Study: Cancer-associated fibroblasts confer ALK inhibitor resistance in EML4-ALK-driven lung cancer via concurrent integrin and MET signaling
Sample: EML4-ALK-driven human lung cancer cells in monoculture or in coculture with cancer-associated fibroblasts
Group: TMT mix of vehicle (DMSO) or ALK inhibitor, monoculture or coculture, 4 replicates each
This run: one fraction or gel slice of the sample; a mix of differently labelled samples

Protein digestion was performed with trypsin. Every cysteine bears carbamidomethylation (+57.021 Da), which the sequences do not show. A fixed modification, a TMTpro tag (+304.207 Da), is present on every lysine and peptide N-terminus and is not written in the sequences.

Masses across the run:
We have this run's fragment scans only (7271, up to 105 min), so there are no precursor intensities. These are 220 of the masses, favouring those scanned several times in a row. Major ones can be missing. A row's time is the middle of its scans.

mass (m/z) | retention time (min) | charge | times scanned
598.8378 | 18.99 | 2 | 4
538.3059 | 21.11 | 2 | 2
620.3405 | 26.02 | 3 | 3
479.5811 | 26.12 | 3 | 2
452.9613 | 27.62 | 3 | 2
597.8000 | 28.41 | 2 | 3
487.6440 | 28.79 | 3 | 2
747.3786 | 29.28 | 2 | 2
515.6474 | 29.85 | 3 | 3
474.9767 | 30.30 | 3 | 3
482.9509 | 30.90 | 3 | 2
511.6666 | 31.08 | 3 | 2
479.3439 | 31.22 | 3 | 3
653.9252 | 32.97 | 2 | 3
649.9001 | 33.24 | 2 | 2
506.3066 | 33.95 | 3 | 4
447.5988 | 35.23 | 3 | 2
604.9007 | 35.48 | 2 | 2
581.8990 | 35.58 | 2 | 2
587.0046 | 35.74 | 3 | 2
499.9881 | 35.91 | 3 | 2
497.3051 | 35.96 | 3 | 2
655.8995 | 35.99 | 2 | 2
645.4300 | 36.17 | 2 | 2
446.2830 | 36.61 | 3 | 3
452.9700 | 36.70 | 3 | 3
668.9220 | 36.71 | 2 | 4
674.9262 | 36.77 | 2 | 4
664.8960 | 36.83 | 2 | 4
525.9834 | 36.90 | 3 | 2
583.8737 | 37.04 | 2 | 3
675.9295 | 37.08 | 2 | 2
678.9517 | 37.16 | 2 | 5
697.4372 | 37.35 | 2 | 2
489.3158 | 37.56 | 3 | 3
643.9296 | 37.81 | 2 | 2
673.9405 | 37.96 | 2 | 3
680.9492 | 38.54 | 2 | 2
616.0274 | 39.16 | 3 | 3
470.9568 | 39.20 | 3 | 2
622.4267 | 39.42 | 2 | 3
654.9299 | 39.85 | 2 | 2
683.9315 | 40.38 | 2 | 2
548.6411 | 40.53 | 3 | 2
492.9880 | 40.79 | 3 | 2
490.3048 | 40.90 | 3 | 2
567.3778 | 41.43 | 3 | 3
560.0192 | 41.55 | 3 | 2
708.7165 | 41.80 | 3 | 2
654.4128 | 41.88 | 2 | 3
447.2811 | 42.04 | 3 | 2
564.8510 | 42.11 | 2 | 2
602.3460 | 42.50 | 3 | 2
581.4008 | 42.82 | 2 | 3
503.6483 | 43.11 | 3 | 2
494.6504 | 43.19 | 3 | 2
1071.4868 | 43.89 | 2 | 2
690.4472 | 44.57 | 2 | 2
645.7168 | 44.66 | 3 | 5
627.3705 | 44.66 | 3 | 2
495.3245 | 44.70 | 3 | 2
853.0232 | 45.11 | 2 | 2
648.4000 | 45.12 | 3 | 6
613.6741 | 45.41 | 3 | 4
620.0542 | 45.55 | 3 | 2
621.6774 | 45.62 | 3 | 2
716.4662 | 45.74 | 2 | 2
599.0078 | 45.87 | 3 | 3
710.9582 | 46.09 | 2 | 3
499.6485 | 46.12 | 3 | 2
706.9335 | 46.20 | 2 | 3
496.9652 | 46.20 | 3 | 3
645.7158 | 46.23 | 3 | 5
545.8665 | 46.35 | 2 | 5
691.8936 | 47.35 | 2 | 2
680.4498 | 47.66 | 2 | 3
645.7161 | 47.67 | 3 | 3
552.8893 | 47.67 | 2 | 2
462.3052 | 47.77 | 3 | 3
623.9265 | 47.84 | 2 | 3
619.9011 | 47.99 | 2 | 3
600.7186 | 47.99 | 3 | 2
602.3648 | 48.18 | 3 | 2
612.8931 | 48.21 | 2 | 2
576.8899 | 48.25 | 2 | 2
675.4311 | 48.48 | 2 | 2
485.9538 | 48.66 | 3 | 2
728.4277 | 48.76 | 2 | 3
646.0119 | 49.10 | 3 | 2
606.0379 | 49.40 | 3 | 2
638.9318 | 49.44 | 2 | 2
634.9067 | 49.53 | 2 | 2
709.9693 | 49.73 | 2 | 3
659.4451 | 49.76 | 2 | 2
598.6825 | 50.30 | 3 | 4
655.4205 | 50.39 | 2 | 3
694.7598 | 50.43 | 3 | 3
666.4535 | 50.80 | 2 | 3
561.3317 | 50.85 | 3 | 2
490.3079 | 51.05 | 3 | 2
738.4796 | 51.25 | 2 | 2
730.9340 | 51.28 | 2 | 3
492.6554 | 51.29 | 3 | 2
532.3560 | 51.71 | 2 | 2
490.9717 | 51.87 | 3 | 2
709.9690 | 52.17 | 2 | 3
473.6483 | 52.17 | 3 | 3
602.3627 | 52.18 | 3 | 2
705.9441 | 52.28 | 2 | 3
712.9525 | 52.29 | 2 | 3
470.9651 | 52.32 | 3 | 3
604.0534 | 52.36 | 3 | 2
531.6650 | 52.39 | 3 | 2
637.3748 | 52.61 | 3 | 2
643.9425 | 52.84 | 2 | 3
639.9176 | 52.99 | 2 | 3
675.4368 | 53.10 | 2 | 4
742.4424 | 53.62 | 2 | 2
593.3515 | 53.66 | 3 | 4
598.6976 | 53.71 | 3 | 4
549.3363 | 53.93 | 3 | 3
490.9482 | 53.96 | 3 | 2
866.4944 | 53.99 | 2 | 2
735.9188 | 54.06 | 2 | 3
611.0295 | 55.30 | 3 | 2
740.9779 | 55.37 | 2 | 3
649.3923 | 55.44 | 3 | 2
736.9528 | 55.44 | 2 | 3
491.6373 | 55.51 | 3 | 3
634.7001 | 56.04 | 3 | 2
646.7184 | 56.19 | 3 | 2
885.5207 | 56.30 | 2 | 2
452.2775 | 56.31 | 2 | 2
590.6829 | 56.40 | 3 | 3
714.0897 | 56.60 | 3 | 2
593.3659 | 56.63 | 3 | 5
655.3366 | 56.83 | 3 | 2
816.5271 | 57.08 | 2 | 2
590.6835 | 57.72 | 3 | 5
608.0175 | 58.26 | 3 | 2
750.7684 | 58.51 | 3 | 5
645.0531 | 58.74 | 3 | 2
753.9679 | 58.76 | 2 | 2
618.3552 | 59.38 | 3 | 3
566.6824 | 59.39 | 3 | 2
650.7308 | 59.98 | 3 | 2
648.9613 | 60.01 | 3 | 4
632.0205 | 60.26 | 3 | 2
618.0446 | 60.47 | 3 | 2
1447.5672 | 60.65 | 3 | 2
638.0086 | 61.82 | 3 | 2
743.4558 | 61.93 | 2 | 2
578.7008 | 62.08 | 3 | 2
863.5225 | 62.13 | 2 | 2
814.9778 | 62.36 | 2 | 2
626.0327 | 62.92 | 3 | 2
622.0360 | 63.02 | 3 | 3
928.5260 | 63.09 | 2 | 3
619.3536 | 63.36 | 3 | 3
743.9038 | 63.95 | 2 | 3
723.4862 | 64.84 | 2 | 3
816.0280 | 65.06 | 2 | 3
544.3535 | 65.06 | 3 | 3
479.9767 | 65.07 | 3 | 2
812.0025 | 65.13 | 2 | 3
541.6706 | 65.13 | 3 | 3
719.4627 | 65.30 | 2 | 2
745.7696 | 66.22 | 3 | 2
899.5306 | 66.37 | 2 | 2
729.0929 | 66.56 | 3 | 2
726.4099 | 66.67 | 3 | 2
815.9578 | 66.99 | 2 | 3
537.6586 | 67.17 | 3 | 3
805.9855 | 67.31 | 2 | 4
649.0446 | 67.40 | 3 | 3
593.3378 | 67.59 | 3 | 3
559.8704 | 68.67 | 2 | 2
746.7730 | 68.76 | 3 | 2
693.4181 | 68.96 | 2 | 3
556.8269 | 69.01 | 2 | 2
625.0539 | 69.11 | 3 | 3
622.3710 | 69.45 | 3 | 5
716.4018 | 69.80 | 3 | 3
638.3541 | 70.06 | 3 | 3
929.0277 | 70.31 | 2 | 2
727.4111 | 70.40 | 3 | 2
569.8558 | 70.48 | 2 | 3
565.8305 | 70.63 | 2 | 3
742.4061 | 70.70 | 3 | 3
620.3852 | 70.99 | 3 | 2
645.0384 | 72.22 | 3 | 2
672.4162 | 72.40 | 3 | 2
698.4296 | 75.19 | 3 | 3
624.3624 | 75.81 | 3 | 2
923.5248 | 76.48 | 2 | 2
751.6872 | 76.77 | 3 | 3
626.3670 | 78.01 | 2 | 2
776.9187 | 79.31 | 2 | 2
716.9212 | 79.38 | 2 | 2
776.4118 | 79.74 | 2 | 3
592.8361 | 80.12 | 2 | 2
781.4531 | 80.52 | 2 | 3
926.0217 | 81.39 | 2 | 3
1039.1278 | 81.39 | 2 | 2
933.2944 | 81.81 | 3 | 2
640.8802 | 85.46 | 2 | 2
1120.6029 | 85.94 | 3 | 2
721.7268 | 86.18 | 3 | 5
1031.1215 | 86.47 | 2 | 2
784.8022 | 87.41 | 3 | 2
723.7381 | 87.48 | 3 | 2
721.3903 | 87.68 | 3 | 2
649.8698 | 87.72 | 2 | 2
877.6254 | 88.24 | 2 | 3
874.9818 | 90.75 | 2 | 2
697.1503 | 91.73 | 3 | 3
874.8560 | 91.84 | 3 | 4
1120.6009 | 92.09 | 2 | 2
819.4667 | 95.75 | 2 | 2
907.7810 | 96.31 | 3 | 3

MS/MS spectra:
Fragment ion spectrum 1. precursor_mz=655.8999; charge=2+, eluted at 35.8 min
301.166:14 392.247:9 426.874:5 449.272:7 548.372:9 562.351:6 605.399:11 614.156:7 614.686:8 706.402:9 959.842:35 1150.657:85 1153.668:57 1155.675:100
Putative IDs:
#1 SGLGSGPK - 90%
From: Glutathione S-transferase 3, mitochondrial (MGST3, O14880)
Peak assignments: 392.247 b(1)+, 449.272 b(2)+, 548.372 y(2)+, 562.351 b(3)+, 605.399 y(3)+, 706.402 b(5)+

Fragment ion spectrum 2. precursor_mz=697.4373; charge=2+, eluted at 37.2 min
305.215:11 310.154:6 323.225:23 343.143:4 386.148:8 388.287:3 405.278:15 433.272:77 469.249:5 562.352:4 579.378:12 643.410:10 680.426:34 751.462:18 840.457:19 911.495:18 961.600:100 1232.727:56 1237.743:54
Putative IDs:
#1 QPLATQK - 95%
From: Microtubule-associated protein 1B (MAP1B, P46821)
Peak assignments: 305.215 whole tag, 405.278 a(1)+, 433.272 b(1)+, 562.352 y(2)-NH3+, 579.378 y(2)+, 643.410 b(3)+, 680.426 y(3)+, 751.462 y(4)+, 961.600 y(6)+

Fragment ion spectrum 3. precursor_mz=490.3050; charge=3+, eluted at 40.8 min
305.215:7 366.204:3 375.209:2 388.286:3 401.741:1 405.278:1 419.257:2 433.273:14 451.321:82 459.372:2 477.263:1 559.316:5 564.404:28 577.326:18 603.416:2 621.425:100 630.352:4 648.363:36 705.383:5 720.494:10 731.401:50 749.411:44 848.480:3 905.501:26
Putative IDs:
#1 QGSATVGLK - 99%
From: Proteasome subunit alpha type-1 (PSMA1, P25786)
Peak assignments: 305.215 whole tag, 405.278 a(1)+, 433.273 b(1)+, 451.321 y(1)+, 559.316 b(3)-H2O+, 564.404 y(2)+, 577.326 b(3)+, 603.416 y(3)-H2O+, 621.425 y(3)+, 630.352 b(4)-H2O+, 648.363 b(4)+, 720.494 y(4)+, 731.401 b(5)-H2O+, 749.411 b(5)+, 848.480 b(6)+, 905.501 b(7)+

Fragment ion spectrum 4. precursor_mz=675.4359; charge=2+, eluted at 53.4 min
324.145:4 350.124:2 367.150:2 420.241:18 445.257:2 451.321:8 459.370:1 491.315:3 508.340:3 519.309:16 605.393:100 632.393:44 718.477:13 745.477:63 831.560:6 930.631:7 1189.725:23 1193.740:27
Putative IDs:
#1 DVLIPGK - 99%
From: Endoplasmic reticulum resident protein 44 (ERP44, Q9BS26)
Peak assignments: 420.241 b(1)+, 451.321 y(1)+, 491.315 a(2)+, 508.340 y(2)+, 519.309 b(2)+, 605.393 y(3)+, 632.393 b(3)+, 718.477 y(4)+, 745.477 b(4)+, 831.560 y(5)+, 930.631 y(6)+

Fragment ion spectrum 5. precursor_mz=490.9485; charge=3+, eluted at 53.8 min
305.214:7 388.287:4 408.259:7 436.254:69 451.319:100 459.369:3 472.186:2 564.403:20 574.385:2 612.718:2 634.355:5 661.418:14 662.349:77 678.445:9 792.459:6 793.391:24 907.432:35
Putative IDs:
#1 MPEMNIK - 99%
From: Neuroblast differentiation-associated protein AHNAK (AHNAK, Q09666)
Peak assignments: 305.214 whole tag, 408.259 a(1)+, 436.254 b(1)+, 451.319 y(1)+, 472.186 internal-PEMN, 564.403 y(2)+, 634.355 a(3)+, 661.418 y(3)-NH3+, 662.349 b(3)+, 678.445 y(3)+, 792.459 y(4)-NH3+, 793.391 b(4)+, 907.432 b(5)+

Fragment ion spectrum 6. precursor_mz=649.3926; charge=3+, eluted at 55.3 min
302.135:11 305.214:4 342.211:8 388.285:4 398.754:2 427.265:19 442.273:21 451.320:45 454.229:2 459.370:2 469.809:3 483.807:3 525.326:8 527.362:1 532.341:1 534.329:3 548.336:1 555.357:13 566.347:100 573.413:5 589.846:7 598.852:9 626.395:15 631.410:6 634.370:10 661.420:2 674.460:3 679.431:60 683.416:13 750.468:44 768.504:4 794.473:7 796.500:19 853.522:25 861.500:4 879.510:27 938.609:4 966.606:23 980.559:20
Putative IDs:
#1 HLAGLGLTEAIDK - 99%
From: Serpin H1 (SERPINH1, P50454)
Peak assignments: 302.135 internal-TEA, 305.214 whole tag, 342.211 b(4)++, 398.754 b(5)++, 427.265 b(6)++, 442.273 b(1)+, 451.320 y(1)+, 483.807 b(7)++, 525.326 b(8)-H2O++, 527.362 a(2)+, 534.329 b(8)++, 548.336 y(2)-H2O+, 555.357 b(2)+, 566.347 y(2)+, 589.846 b(9)-H2O++, 598.852 b(9)++, 626.395 b(3)+, 634.370 b(10)++, 661.420 y(3)-H2O+, 679.431 y(3)+, 683.416 b(4)+, 750.468 y(4)+, 768.504 a(5)+, 796.500 b(5)+, 853.522 b(6)+, 861.500 y(5)-H2O+, 879.510 y(5)+, 938.609 a(7)+, 966.606 b(7)+, 980.559 y(6)+

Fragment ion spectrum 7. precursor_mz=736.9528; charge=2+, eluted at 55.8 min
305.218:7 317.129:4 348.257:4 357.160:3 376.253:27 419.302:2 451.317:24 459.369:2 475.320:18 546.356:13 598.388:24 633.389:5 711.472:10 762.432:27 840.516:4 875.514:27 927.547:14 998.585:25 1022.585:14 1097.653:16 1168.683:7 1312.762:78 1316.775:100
Putative IDs:
#1 AVASEIFK - 99%
From: Unconventional myosin-Ic (MYO1C, O00159)
Peak assignments: 348.257 a(1)+, 376.253 b(1)+, 451.317 y(1)+, 475.320 b(2)+, 546.356 b(3)+, 598.388 y(2)+, 633.389 b(4)+, 711.472 y(3)+, 762.432 b(5)+, 840.516 y(4)+, 875.514 b(6)+, 927.547 y(5)+, 998.585 y(6)+, 1022.585 b(7)+, 1097.653 y(7)+

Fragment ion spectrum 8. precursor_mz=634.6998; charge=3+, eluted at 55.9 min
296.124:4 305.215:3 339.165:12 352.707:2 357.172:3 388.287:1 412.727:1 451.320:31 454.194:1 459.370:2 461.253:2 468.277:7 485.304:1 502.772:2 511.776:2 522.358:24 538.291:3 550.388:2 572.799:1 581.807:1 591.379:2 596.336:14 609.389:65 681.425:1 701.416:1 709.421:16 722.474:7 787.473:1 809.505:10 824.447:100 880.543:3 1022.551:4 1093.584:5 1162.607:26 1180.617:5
Putative IDs:
#1 YQLDPTASISAK - 99%
From: Non-selective voltage-gated ion channel VDAC2 (VDAC2, P45880)
Peak assignments: 305.215 whole tag, 451.320 y(1)+, 468.277 b(1)+, 522.358 y(2)+, 591.379 y(3)-H2O+, 596.336 b(2)+, 609.389 y(3)+, 681.425 a(3)+, 709.421 b(3)+, 722.474 y(4)+, 809.505 y(5)+, 824.447 b(4)+, 880.543 y(6)+, 1022.551 b(6)+, 1093.584 b(7)+, 1162.607 b(8)-H2O+, 1180.617 b(8)+

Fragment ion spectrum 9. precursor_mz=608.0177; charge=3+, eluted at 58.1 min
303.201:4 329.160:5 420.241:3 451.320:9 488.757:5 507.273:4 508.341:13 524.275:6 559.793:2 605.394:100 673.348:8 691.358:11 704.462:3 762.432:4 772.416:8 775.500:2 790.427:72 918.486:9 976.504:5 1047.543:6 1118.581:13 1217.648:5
Putative IDs:
#1 DSPSVWAAVPGK - 99%
From: Profilin-1 (PFN1, P07737)
Peak assignments: 303.201 y(3)++, 329.160 internal-WAA, 420.241 b(1)+, 451.320 y(1)+, 507.273 b(2)+, 508.341 y(2)+, 605.394 y(3)+, 673.348 b(4)-H2O+, 691.358 b(4)+, 704.462 y(4)+, 762.432 a(5)+, 772.416 b(5)-H2O+, 775.500 y(5)+, 790.427 b(5)+, 976.504 b(6)+, 1047.543 b(7)+, 1118.581 b(8)+, 1217.648 b(9)+

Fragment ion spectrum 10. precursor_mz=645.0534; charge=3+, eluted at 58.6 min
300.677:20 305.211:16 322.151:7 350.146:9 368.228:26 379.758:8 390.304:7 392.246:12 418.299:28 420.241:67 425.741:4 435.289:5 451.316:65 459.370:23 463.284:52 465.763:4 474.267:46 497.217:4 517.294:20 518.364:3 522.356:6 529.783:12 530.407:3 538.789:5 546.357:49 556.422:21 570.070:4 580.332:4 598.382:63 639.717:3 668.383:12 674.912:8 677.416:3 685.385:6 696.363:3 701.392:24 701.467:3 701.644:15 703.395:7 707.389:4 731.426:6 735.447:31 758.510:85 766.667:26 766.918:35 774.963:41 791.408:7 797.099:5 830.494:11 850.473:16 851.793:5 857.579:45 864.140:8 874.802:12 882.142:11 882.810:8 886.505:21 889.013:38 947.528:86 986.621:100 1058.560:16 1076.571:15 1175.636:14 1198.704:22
Putative IDs:
#1 IQVLVEPDHFK - 99%
From: Galectin-3 (LGALS3, P17931)
Peak assignments: 350.146 internal-PDH, 368.228 y(3)++, 390.304 a(1)+, 418.299 b(1)+, 425.741 y(4)++, 451.316 y(1)+, 474.267 y(5)++, 497.217 internal-PDHF, 518.364 a(2)+, 529.783 y(6)-H2O++, 538.789 y(6)++, 546.357 b(2)+, 598.382 y(2)+, 668.383 b(9)++, 735.447 y(3)+, 758.510 b(4)+, 850.473 y(4)+, 857.579 b(5)+, 947.528 y(5)+, 986.621 b(6)+, 1058.560 y(6)-H2O+, 1076.571 y(6)+, 1175.636 y(7)+, 1198.704 b(8)+

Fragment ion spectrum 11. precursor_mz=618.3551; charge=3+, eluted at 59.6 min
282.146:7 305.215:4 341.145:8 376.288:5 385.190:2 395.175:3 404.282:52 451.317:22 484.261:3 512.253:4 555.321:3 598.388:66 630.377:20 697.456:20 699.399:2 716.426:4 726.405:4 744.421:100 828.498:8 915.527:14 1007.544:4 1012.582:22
Putative IDs:
#1 VPENPPSMVFK - 99%
From: Transgelin (TAGLN, Q01995)
Peak assignments: 282.146 internal-PPS, 305.215 whole tag, 341.145 internal-PEN, 376.288 a(1)+, 404.282 b(1)+, 451.317 y(1)+, 512.253 internal-PPSMV, 555.321 y(7)++, 598.388 y(2)+, 630.377 b(3)+, 697.456 y(3)+, 716.426 a(4)+, 726.405 b(4)-H2O+, 744.421 b(4)+, 828.498 y(4)+, 915.527 y(5)+, 1007.544 b(7)-H2O+, 1012.582 y(6)+

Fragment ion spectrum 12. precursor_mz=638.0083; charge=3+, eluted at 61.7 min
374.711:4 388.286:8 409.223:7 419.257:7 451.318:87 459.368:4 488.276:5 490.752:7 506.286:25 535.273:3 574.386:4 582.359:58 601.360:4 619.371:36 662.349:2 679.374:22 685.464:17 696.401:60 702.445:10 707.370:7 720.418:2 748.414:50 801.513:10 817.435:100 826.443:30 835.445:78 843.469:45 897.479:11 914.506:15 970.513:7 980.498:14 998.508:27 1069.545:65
Putative IDs:
#1 NSLESYAFNMK - 99%
From: Heat shock cognate 71 kDa protein (HSPA8, P11142)
Peak assignments: 419.257 b(1)+, 451.318 y(1)+, 488.276 b(2)-H2O+, 506.286 b(2)+, 582.359 y(2)+, 601.360 b(3)-H2O+, 619.371 b(3)+, 679.374 y(3)-NH3+, 696.401 y(3)+, 720.418 a(4)+, 748.414 b(4)+, 817.435 b(5)-H2O+, 826.443 y(4)-NH3+, 835.445 b(5)+, 843.469 y(4)+, 897.479 y(5)-NH3+, 914.506 y(5)+, 970.513 a(6)+, 980.498 b(6)-H2O+, 998.508 b(6)+, 1069.545 b(7)+

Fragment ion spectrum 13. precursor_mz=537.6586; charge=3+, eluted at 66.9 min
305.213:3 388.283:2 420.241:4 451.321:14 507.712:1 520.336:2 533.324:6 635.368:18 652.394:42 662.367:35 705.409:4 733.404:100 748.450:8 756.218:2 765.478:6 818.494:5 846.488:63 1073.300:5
Putative IDs:
#1 DLEALLNSK - 99%
From: Prelamin-A/C (LMNA, P02545)
Peak assignments: 305.213 whole tag, 420.241 b(1)+, 451.321 y(1)+, 520.336 y(2)-H2O+, 533.324 b(2)+, 635.368 y(3)-NH3+, 652.394 y(3)+, 662.367 b(3)+, 705.409 a(4)+, 733.404 b(4)+, 748.450 y(4)-NH3+, 765.478 y(4)+, 818.494 a(5)+, 846.488 b(5)+

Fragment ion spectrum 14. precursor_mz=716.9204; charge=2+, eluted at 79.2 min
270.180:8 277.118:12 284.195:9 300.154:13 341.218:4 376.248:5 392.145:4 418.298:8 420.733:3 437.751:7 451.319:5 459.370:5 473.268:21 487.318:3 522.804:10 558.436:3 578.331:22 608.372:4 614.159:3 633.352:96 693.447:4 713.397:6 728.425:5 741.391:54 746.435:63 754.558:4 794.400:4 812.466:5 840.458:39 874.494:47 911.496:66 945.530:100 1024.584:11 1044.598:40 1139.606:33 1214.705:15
Putative IDs:
#1 AQELQAVLGLS - 99%
From: Importin-4 (IPO4, Q8TEX9)
Peak assignments: 270.180 internal-VLG, 284.195 internal-AVL, 341.218 internal-AVLG, 376.248 b(1)+, 633.352 b(3)+, 728.425 b(4)-H2O+, 746.435 b(4)+, 874.494 b(5)+, 945.530 b(6)+, 1044.598 b(7)+, 1214.705 b(9)+

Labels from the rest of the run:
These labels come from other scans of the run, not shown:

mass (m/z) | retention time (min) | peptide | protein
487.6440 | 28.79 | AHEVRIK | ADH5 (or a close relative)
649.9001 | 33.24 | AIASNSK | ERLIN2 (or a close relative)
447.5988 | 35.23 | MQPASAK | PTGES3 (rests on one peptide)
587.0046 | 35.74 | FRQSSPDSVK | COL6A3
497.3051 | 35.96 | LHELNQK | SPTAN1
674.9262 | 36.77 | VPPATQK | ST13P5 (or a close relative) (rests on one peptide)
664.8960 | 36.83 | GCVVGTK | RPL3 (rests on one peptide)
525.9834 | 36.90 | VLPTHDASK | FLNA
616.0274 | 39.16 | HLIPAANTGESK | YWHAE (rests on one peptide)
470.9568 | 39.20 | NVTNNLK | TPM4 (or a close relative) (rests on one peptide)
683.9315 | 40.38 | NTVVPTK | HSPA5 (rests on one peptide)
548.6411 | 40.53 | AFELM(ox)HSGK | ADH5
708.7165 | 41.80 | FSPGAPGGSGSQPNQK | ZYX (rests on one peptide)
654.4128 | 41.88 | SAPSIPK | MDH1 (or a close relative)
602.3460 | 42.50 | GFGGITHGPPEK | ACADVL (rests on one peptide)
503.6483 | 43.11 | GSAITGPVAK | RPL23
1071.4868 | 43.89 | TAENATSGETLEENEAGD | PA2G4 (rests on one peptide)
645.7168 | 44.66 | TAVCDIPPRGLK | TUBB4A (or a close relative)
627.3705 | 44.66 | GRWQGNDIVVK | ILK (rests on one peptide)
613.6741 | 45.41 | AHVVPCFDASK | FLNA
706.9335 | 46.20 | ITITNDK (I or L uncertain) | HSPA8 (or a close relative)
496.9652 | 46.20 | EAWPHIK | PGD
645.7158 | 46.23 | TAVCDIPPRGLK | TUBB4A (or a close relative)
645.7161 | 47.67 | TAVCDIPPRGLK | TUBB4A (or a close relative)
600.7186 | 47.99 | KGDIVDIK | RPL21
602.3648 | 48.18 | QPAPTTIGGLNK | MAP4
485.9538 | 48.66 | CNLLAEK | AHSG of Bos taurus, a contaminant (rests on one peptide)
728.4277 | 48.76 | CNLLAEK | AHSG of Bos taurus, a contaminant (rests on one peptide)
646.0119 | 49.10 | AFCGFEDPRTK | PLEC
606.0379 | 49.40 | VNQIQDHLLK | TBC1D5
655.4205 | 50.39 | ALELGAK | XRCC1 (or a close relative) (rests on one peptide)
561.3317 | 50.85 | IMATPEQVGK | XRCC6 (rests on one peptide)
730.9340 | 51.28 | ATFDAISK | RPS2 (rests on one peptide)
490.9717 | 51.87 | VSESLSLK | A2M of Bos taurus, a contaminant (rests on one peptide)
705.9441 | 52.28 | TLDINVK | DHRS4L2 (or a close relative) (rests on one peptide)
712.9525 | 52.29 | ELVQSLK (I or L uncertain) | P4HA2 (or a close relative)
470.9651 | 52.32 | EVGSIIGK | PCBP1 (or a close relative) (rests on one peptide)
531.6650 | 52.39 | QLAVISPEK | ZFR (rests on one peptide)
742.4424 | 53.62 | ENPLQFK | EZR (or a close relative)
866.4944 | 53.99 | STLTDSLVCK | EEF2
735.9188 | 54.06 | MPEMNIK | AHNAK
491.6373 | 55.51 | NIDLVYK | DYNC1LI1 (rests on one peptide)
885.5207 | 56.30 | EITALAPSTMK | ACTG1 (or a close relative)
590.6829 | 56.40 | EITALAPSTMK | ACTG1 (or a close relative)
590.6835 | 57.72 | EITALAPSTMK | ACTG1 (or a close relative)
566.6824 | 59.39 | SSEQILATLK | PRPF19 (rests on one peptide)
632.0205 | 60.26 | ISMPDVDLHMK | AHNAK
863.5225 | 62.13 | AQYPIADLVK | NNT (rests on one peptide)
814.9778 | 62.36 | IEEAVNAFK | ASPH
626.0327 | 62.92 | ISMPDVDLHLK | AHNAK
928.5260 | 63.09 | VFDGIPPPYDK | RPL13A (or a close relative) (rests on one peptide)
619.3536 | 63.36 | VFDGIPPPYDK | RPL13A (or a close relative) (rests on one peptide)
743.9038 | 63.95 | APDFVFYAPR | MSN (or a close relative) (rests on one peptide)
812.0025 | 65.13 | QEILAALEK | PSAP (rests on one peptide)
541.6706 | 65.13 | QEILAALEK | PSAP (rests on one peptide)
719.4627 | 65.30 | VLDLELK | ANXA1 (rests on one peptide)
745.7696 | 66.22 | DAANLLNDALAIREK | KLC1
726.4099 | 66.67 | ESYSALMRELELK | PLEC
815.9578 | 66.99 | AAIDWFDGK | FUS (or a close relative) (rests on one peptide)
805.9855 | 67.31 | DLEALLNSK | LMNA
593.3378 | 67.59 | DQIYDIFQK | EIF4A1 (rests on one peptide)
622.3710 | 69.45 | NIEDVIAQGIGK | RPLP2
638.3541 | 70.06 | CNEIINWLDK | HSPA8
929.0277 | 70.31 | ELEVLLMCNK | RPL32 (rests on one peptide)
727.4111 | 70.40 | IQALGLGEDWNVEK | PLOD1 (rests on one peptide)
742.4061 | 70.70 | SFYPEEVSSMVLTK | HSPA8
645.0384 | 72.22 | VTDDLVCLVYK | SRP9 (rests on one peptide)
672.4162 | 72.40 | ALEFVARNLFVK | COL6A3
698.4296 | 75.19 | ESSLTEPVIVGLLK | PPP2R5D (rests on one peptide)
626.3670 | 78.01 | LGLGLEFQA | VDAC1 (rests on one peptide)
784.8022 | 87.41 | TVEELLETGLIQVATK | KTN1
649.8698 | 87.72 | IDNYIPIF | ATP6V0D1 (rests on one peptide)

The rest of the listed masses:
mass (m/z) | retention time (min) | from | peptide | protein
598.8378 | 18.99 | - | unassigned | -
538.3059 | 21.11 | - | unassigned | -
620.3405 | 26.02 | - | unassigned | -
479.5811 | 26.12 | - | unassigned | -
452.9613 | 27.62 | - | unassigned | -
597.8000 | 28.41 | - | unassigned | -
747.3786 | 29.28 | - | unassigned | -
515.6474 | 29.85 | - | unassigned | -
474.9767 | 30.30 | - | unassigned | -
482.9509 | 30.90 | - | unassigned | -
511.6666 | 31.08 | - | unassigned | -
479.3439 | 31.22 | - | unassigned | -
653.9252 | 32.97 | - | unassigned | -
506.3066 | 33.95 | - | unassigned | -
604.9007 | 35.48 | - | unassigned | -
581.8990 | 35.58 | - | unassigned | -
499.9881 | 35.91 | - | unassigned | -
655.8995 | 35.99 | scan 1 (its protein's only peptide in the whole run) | SGLGSGPK | MGST3 (rests on one peptide)
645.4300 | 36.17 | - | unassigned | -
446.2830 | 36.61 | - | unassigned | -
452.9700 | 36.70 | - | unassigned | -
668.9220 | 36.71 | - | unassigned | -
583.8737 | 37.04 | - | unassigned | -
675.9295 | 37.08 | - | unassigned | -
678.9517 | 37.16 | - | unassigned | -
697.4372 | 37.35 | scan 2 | QPLATQK | MAP1B
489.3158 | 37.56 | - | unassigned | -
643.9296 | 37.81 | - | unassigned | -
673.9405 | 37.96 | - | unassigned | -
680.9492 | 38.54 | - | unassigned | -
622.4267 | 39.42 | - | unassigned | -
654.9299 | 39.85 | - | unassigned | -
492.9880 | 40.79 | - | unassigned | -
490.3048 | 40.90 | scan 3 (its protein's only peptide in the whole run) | QGSATVGLK | PSMA1 (rests on one peptide)
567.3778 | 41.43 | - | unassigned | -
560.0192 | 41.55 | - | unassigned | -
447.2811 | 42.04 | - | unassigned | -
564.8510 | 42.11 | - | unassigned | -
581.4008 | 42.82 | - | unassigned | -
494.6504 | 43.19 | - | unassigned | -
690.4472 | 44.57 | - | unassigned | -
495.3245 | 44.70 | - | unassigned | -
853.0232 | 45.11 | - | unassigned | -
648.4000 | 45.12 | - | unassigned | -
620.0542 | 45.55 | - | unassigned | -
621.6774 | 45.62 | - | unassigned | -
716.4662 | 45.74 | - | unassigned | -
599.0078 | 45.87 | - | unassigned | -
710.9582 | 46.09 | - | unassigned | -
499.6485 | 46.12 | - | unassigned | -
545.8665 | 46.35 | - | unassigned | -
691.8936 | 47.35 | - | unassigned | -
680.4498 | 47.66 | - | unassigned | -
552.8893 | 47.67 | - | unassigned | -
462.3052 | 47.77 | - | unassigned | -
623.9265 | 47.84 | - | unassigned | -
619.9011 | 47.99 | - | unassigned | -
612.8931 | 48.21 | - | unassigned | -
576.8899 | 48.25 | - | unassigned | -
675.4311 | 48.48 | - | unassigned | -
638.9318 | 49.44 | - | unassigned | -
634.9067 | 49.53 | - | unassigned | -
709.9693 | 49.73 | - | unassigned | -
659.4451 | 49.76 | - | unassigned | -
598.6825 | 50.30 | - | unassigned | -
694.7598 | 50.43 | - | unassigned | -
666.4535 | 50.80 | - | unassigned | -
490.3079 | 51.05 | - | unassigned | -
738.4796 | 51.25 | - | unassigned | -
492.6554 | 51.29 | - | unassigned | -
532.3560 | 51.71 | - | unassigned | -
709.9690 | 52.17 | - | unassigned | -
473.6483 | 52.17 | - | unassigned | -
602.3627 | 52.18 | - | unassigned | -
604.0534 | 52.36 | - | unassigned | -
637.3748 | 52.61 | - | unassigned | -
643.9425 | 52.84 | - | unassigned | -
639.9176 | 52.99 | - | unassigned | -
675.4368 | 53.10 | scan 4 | DVLIPGK | ERP44
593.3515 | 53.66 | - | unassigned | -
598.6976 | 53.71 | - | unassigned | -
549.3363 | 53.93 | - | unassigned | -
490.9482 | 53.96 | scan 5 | MPEMNIK | AHNAK
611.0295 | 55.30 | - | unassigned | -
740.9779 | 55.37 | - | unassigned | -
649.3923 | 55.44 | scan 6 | HLAGLGLTEAIDK | SERPINH1
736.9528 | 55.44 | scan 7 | AVASEIFK | MYO1C
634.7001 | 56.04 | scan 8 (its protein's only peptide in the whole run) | YQLDPTASISAK | VDAC2 (rests on one peptide)
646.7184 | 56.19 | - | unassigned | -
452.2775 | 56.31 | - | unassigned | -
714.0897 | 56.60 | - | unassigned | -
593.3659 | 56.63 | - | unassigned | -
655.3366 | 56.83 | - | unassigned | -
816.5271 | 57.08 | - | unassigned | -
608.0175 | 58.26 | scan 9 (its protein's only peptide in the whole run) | DSPSVWAAVPGK | PFN1 (rests on one peptide)
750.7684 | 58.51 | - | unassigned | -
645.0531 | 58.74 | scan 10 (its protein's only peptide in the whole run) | IQVLVEPDHFK | LGALS3 (rests on one peptide)
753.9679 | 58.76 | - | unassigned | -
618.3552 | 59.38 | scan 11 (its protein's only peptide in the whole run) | VPENPPSMVFK | TAGLN (rests on one peptide)
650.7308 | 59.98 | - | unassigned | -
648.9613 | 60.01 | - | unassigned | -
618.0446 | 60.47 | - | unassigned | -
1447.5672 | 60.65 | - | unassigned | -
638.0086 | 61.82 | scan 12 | NSLESYAFNMK | HSPA8
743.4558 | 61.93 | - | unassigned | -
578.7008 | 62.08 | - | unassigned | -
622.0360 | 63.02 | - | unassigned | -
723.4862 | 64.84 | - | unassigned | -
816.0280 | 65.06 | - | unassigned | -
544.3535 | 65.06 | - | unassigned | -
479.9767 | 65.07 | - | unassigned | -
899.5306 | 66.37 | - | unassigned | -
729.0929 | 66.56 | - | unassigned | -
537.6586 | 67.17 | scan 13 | DLEALLNSK | LMNA
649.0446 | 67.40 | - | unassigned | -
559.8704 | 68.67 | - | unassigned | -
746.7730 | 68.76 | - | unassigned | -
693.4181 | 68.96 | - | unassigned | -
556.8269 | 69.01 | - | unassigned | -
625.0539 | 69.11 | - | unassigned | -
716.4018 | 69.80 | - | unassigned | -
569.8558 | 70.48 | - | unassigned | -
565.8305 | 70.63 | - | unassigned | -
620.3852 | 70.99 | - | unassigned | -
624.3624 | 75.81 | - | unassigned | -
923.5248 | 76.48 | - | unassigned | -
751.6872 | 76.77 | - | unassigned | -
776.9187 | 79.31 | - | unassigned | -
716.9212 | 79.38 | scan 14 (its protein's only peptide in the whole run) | AQELQAVLGLS | IPO4 (rests on one peptide)
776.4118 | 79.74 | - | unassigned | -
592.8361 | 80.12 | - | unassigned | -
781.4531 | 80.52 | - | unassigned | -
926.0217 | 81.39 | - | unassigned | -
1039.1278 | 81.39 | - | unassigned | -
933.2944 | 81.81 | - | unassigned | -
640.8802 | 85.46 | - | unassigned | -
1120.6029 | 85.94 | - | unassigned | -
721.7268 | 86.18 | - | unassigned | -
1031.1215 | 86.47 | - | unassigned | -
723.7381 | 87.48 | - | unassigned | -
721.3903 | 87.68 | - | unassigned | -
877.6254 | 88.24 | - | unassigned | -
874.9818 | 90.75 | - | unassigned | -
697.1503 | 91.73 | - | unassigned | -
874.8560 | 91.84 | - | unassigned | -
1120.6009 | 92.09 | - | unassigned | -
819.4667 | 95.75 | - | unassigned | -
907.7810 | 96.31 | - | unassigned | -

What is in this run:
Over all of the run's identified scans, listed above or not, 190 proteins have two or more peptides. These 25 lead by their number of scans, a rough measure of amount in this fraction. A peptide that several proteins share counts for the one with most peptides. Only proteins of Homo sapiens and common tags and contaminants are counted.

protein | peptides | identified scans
Actin, cytoplasmic 2 (ACTG1, P63261) (or a close relative) | 2 | 33
Neuroblast differentiation-associated protein AHNAK (AHNAK, Q09666) | 16 | 29
Heat shock cognate 71 kDa protein (HSPA8, P11142) | 5 | 17
Tubulin beta-4A chain (TUBB4A, P04350) (or a close relative) | 2 | 14
Microtubule-actin cross-linking factor 1, isoforms 1/2/3/4/5 (MACF1, Q9UPN3) | 11 | 11
Filamin-A (FLNA, P21333) | 3 | 9
Elongation factor 2 (EEF2, P13639) | 2 | 9
Microtubule-associated protein 1B (MAP1B, P46821) | 6 | 8
Plectin (PLEC, Q15149) | 5 | 8
60 kDa heat shock protein, mitochondrial (HSPD1, P10809) | 4 | 8
Tubulin alpha-1A chain (TUBA1A, Q71U36) (or a close relative) | 2 | 8
Myosin-9 (MYH9, P35579) | 3 | 7
Large ribosomal subunit protein P2 (RPLP2, P05387) | 2 | 7
Ribosome-binding protein 1 (RRBP1, Q9P2E9) | 5 | 6
Catenin alpha-1 (CTNNA1, P35221) | 4 | 6
Vesicle-fusing ATPase (NSF, P46459) | 4 | 6
U5 small nuclear ribonucleoprotein 200 kDa helicase (SNRNP200, O75643) | 4 | 6
Aspartyl/asparaginyl beta-hydroxylase (ASPH, Q12797) | 3 | 6
Sarcoplasmic/endoplasmic reticulum calcium ATPase 2 (ATP2A2, P16615) | 3 | 6
Aldehyde dehydrogenase 1A1 (ALDH1A1, P00352) | 2 | 6
Prelamin-A/C (LMNA, P02545) | 2 | 6
Dystonin (DST, Q03001) | 5 | 5
Cytoskeleton-associated protein 5 (CKAP5, Q14008) | 4 | 5
Cytoplasmic dynein 1 heavy chain 1 (DYNC1H1, Q14204) | 4 | 5
Filamin-C (FLNC, Q14315) | 4 | 5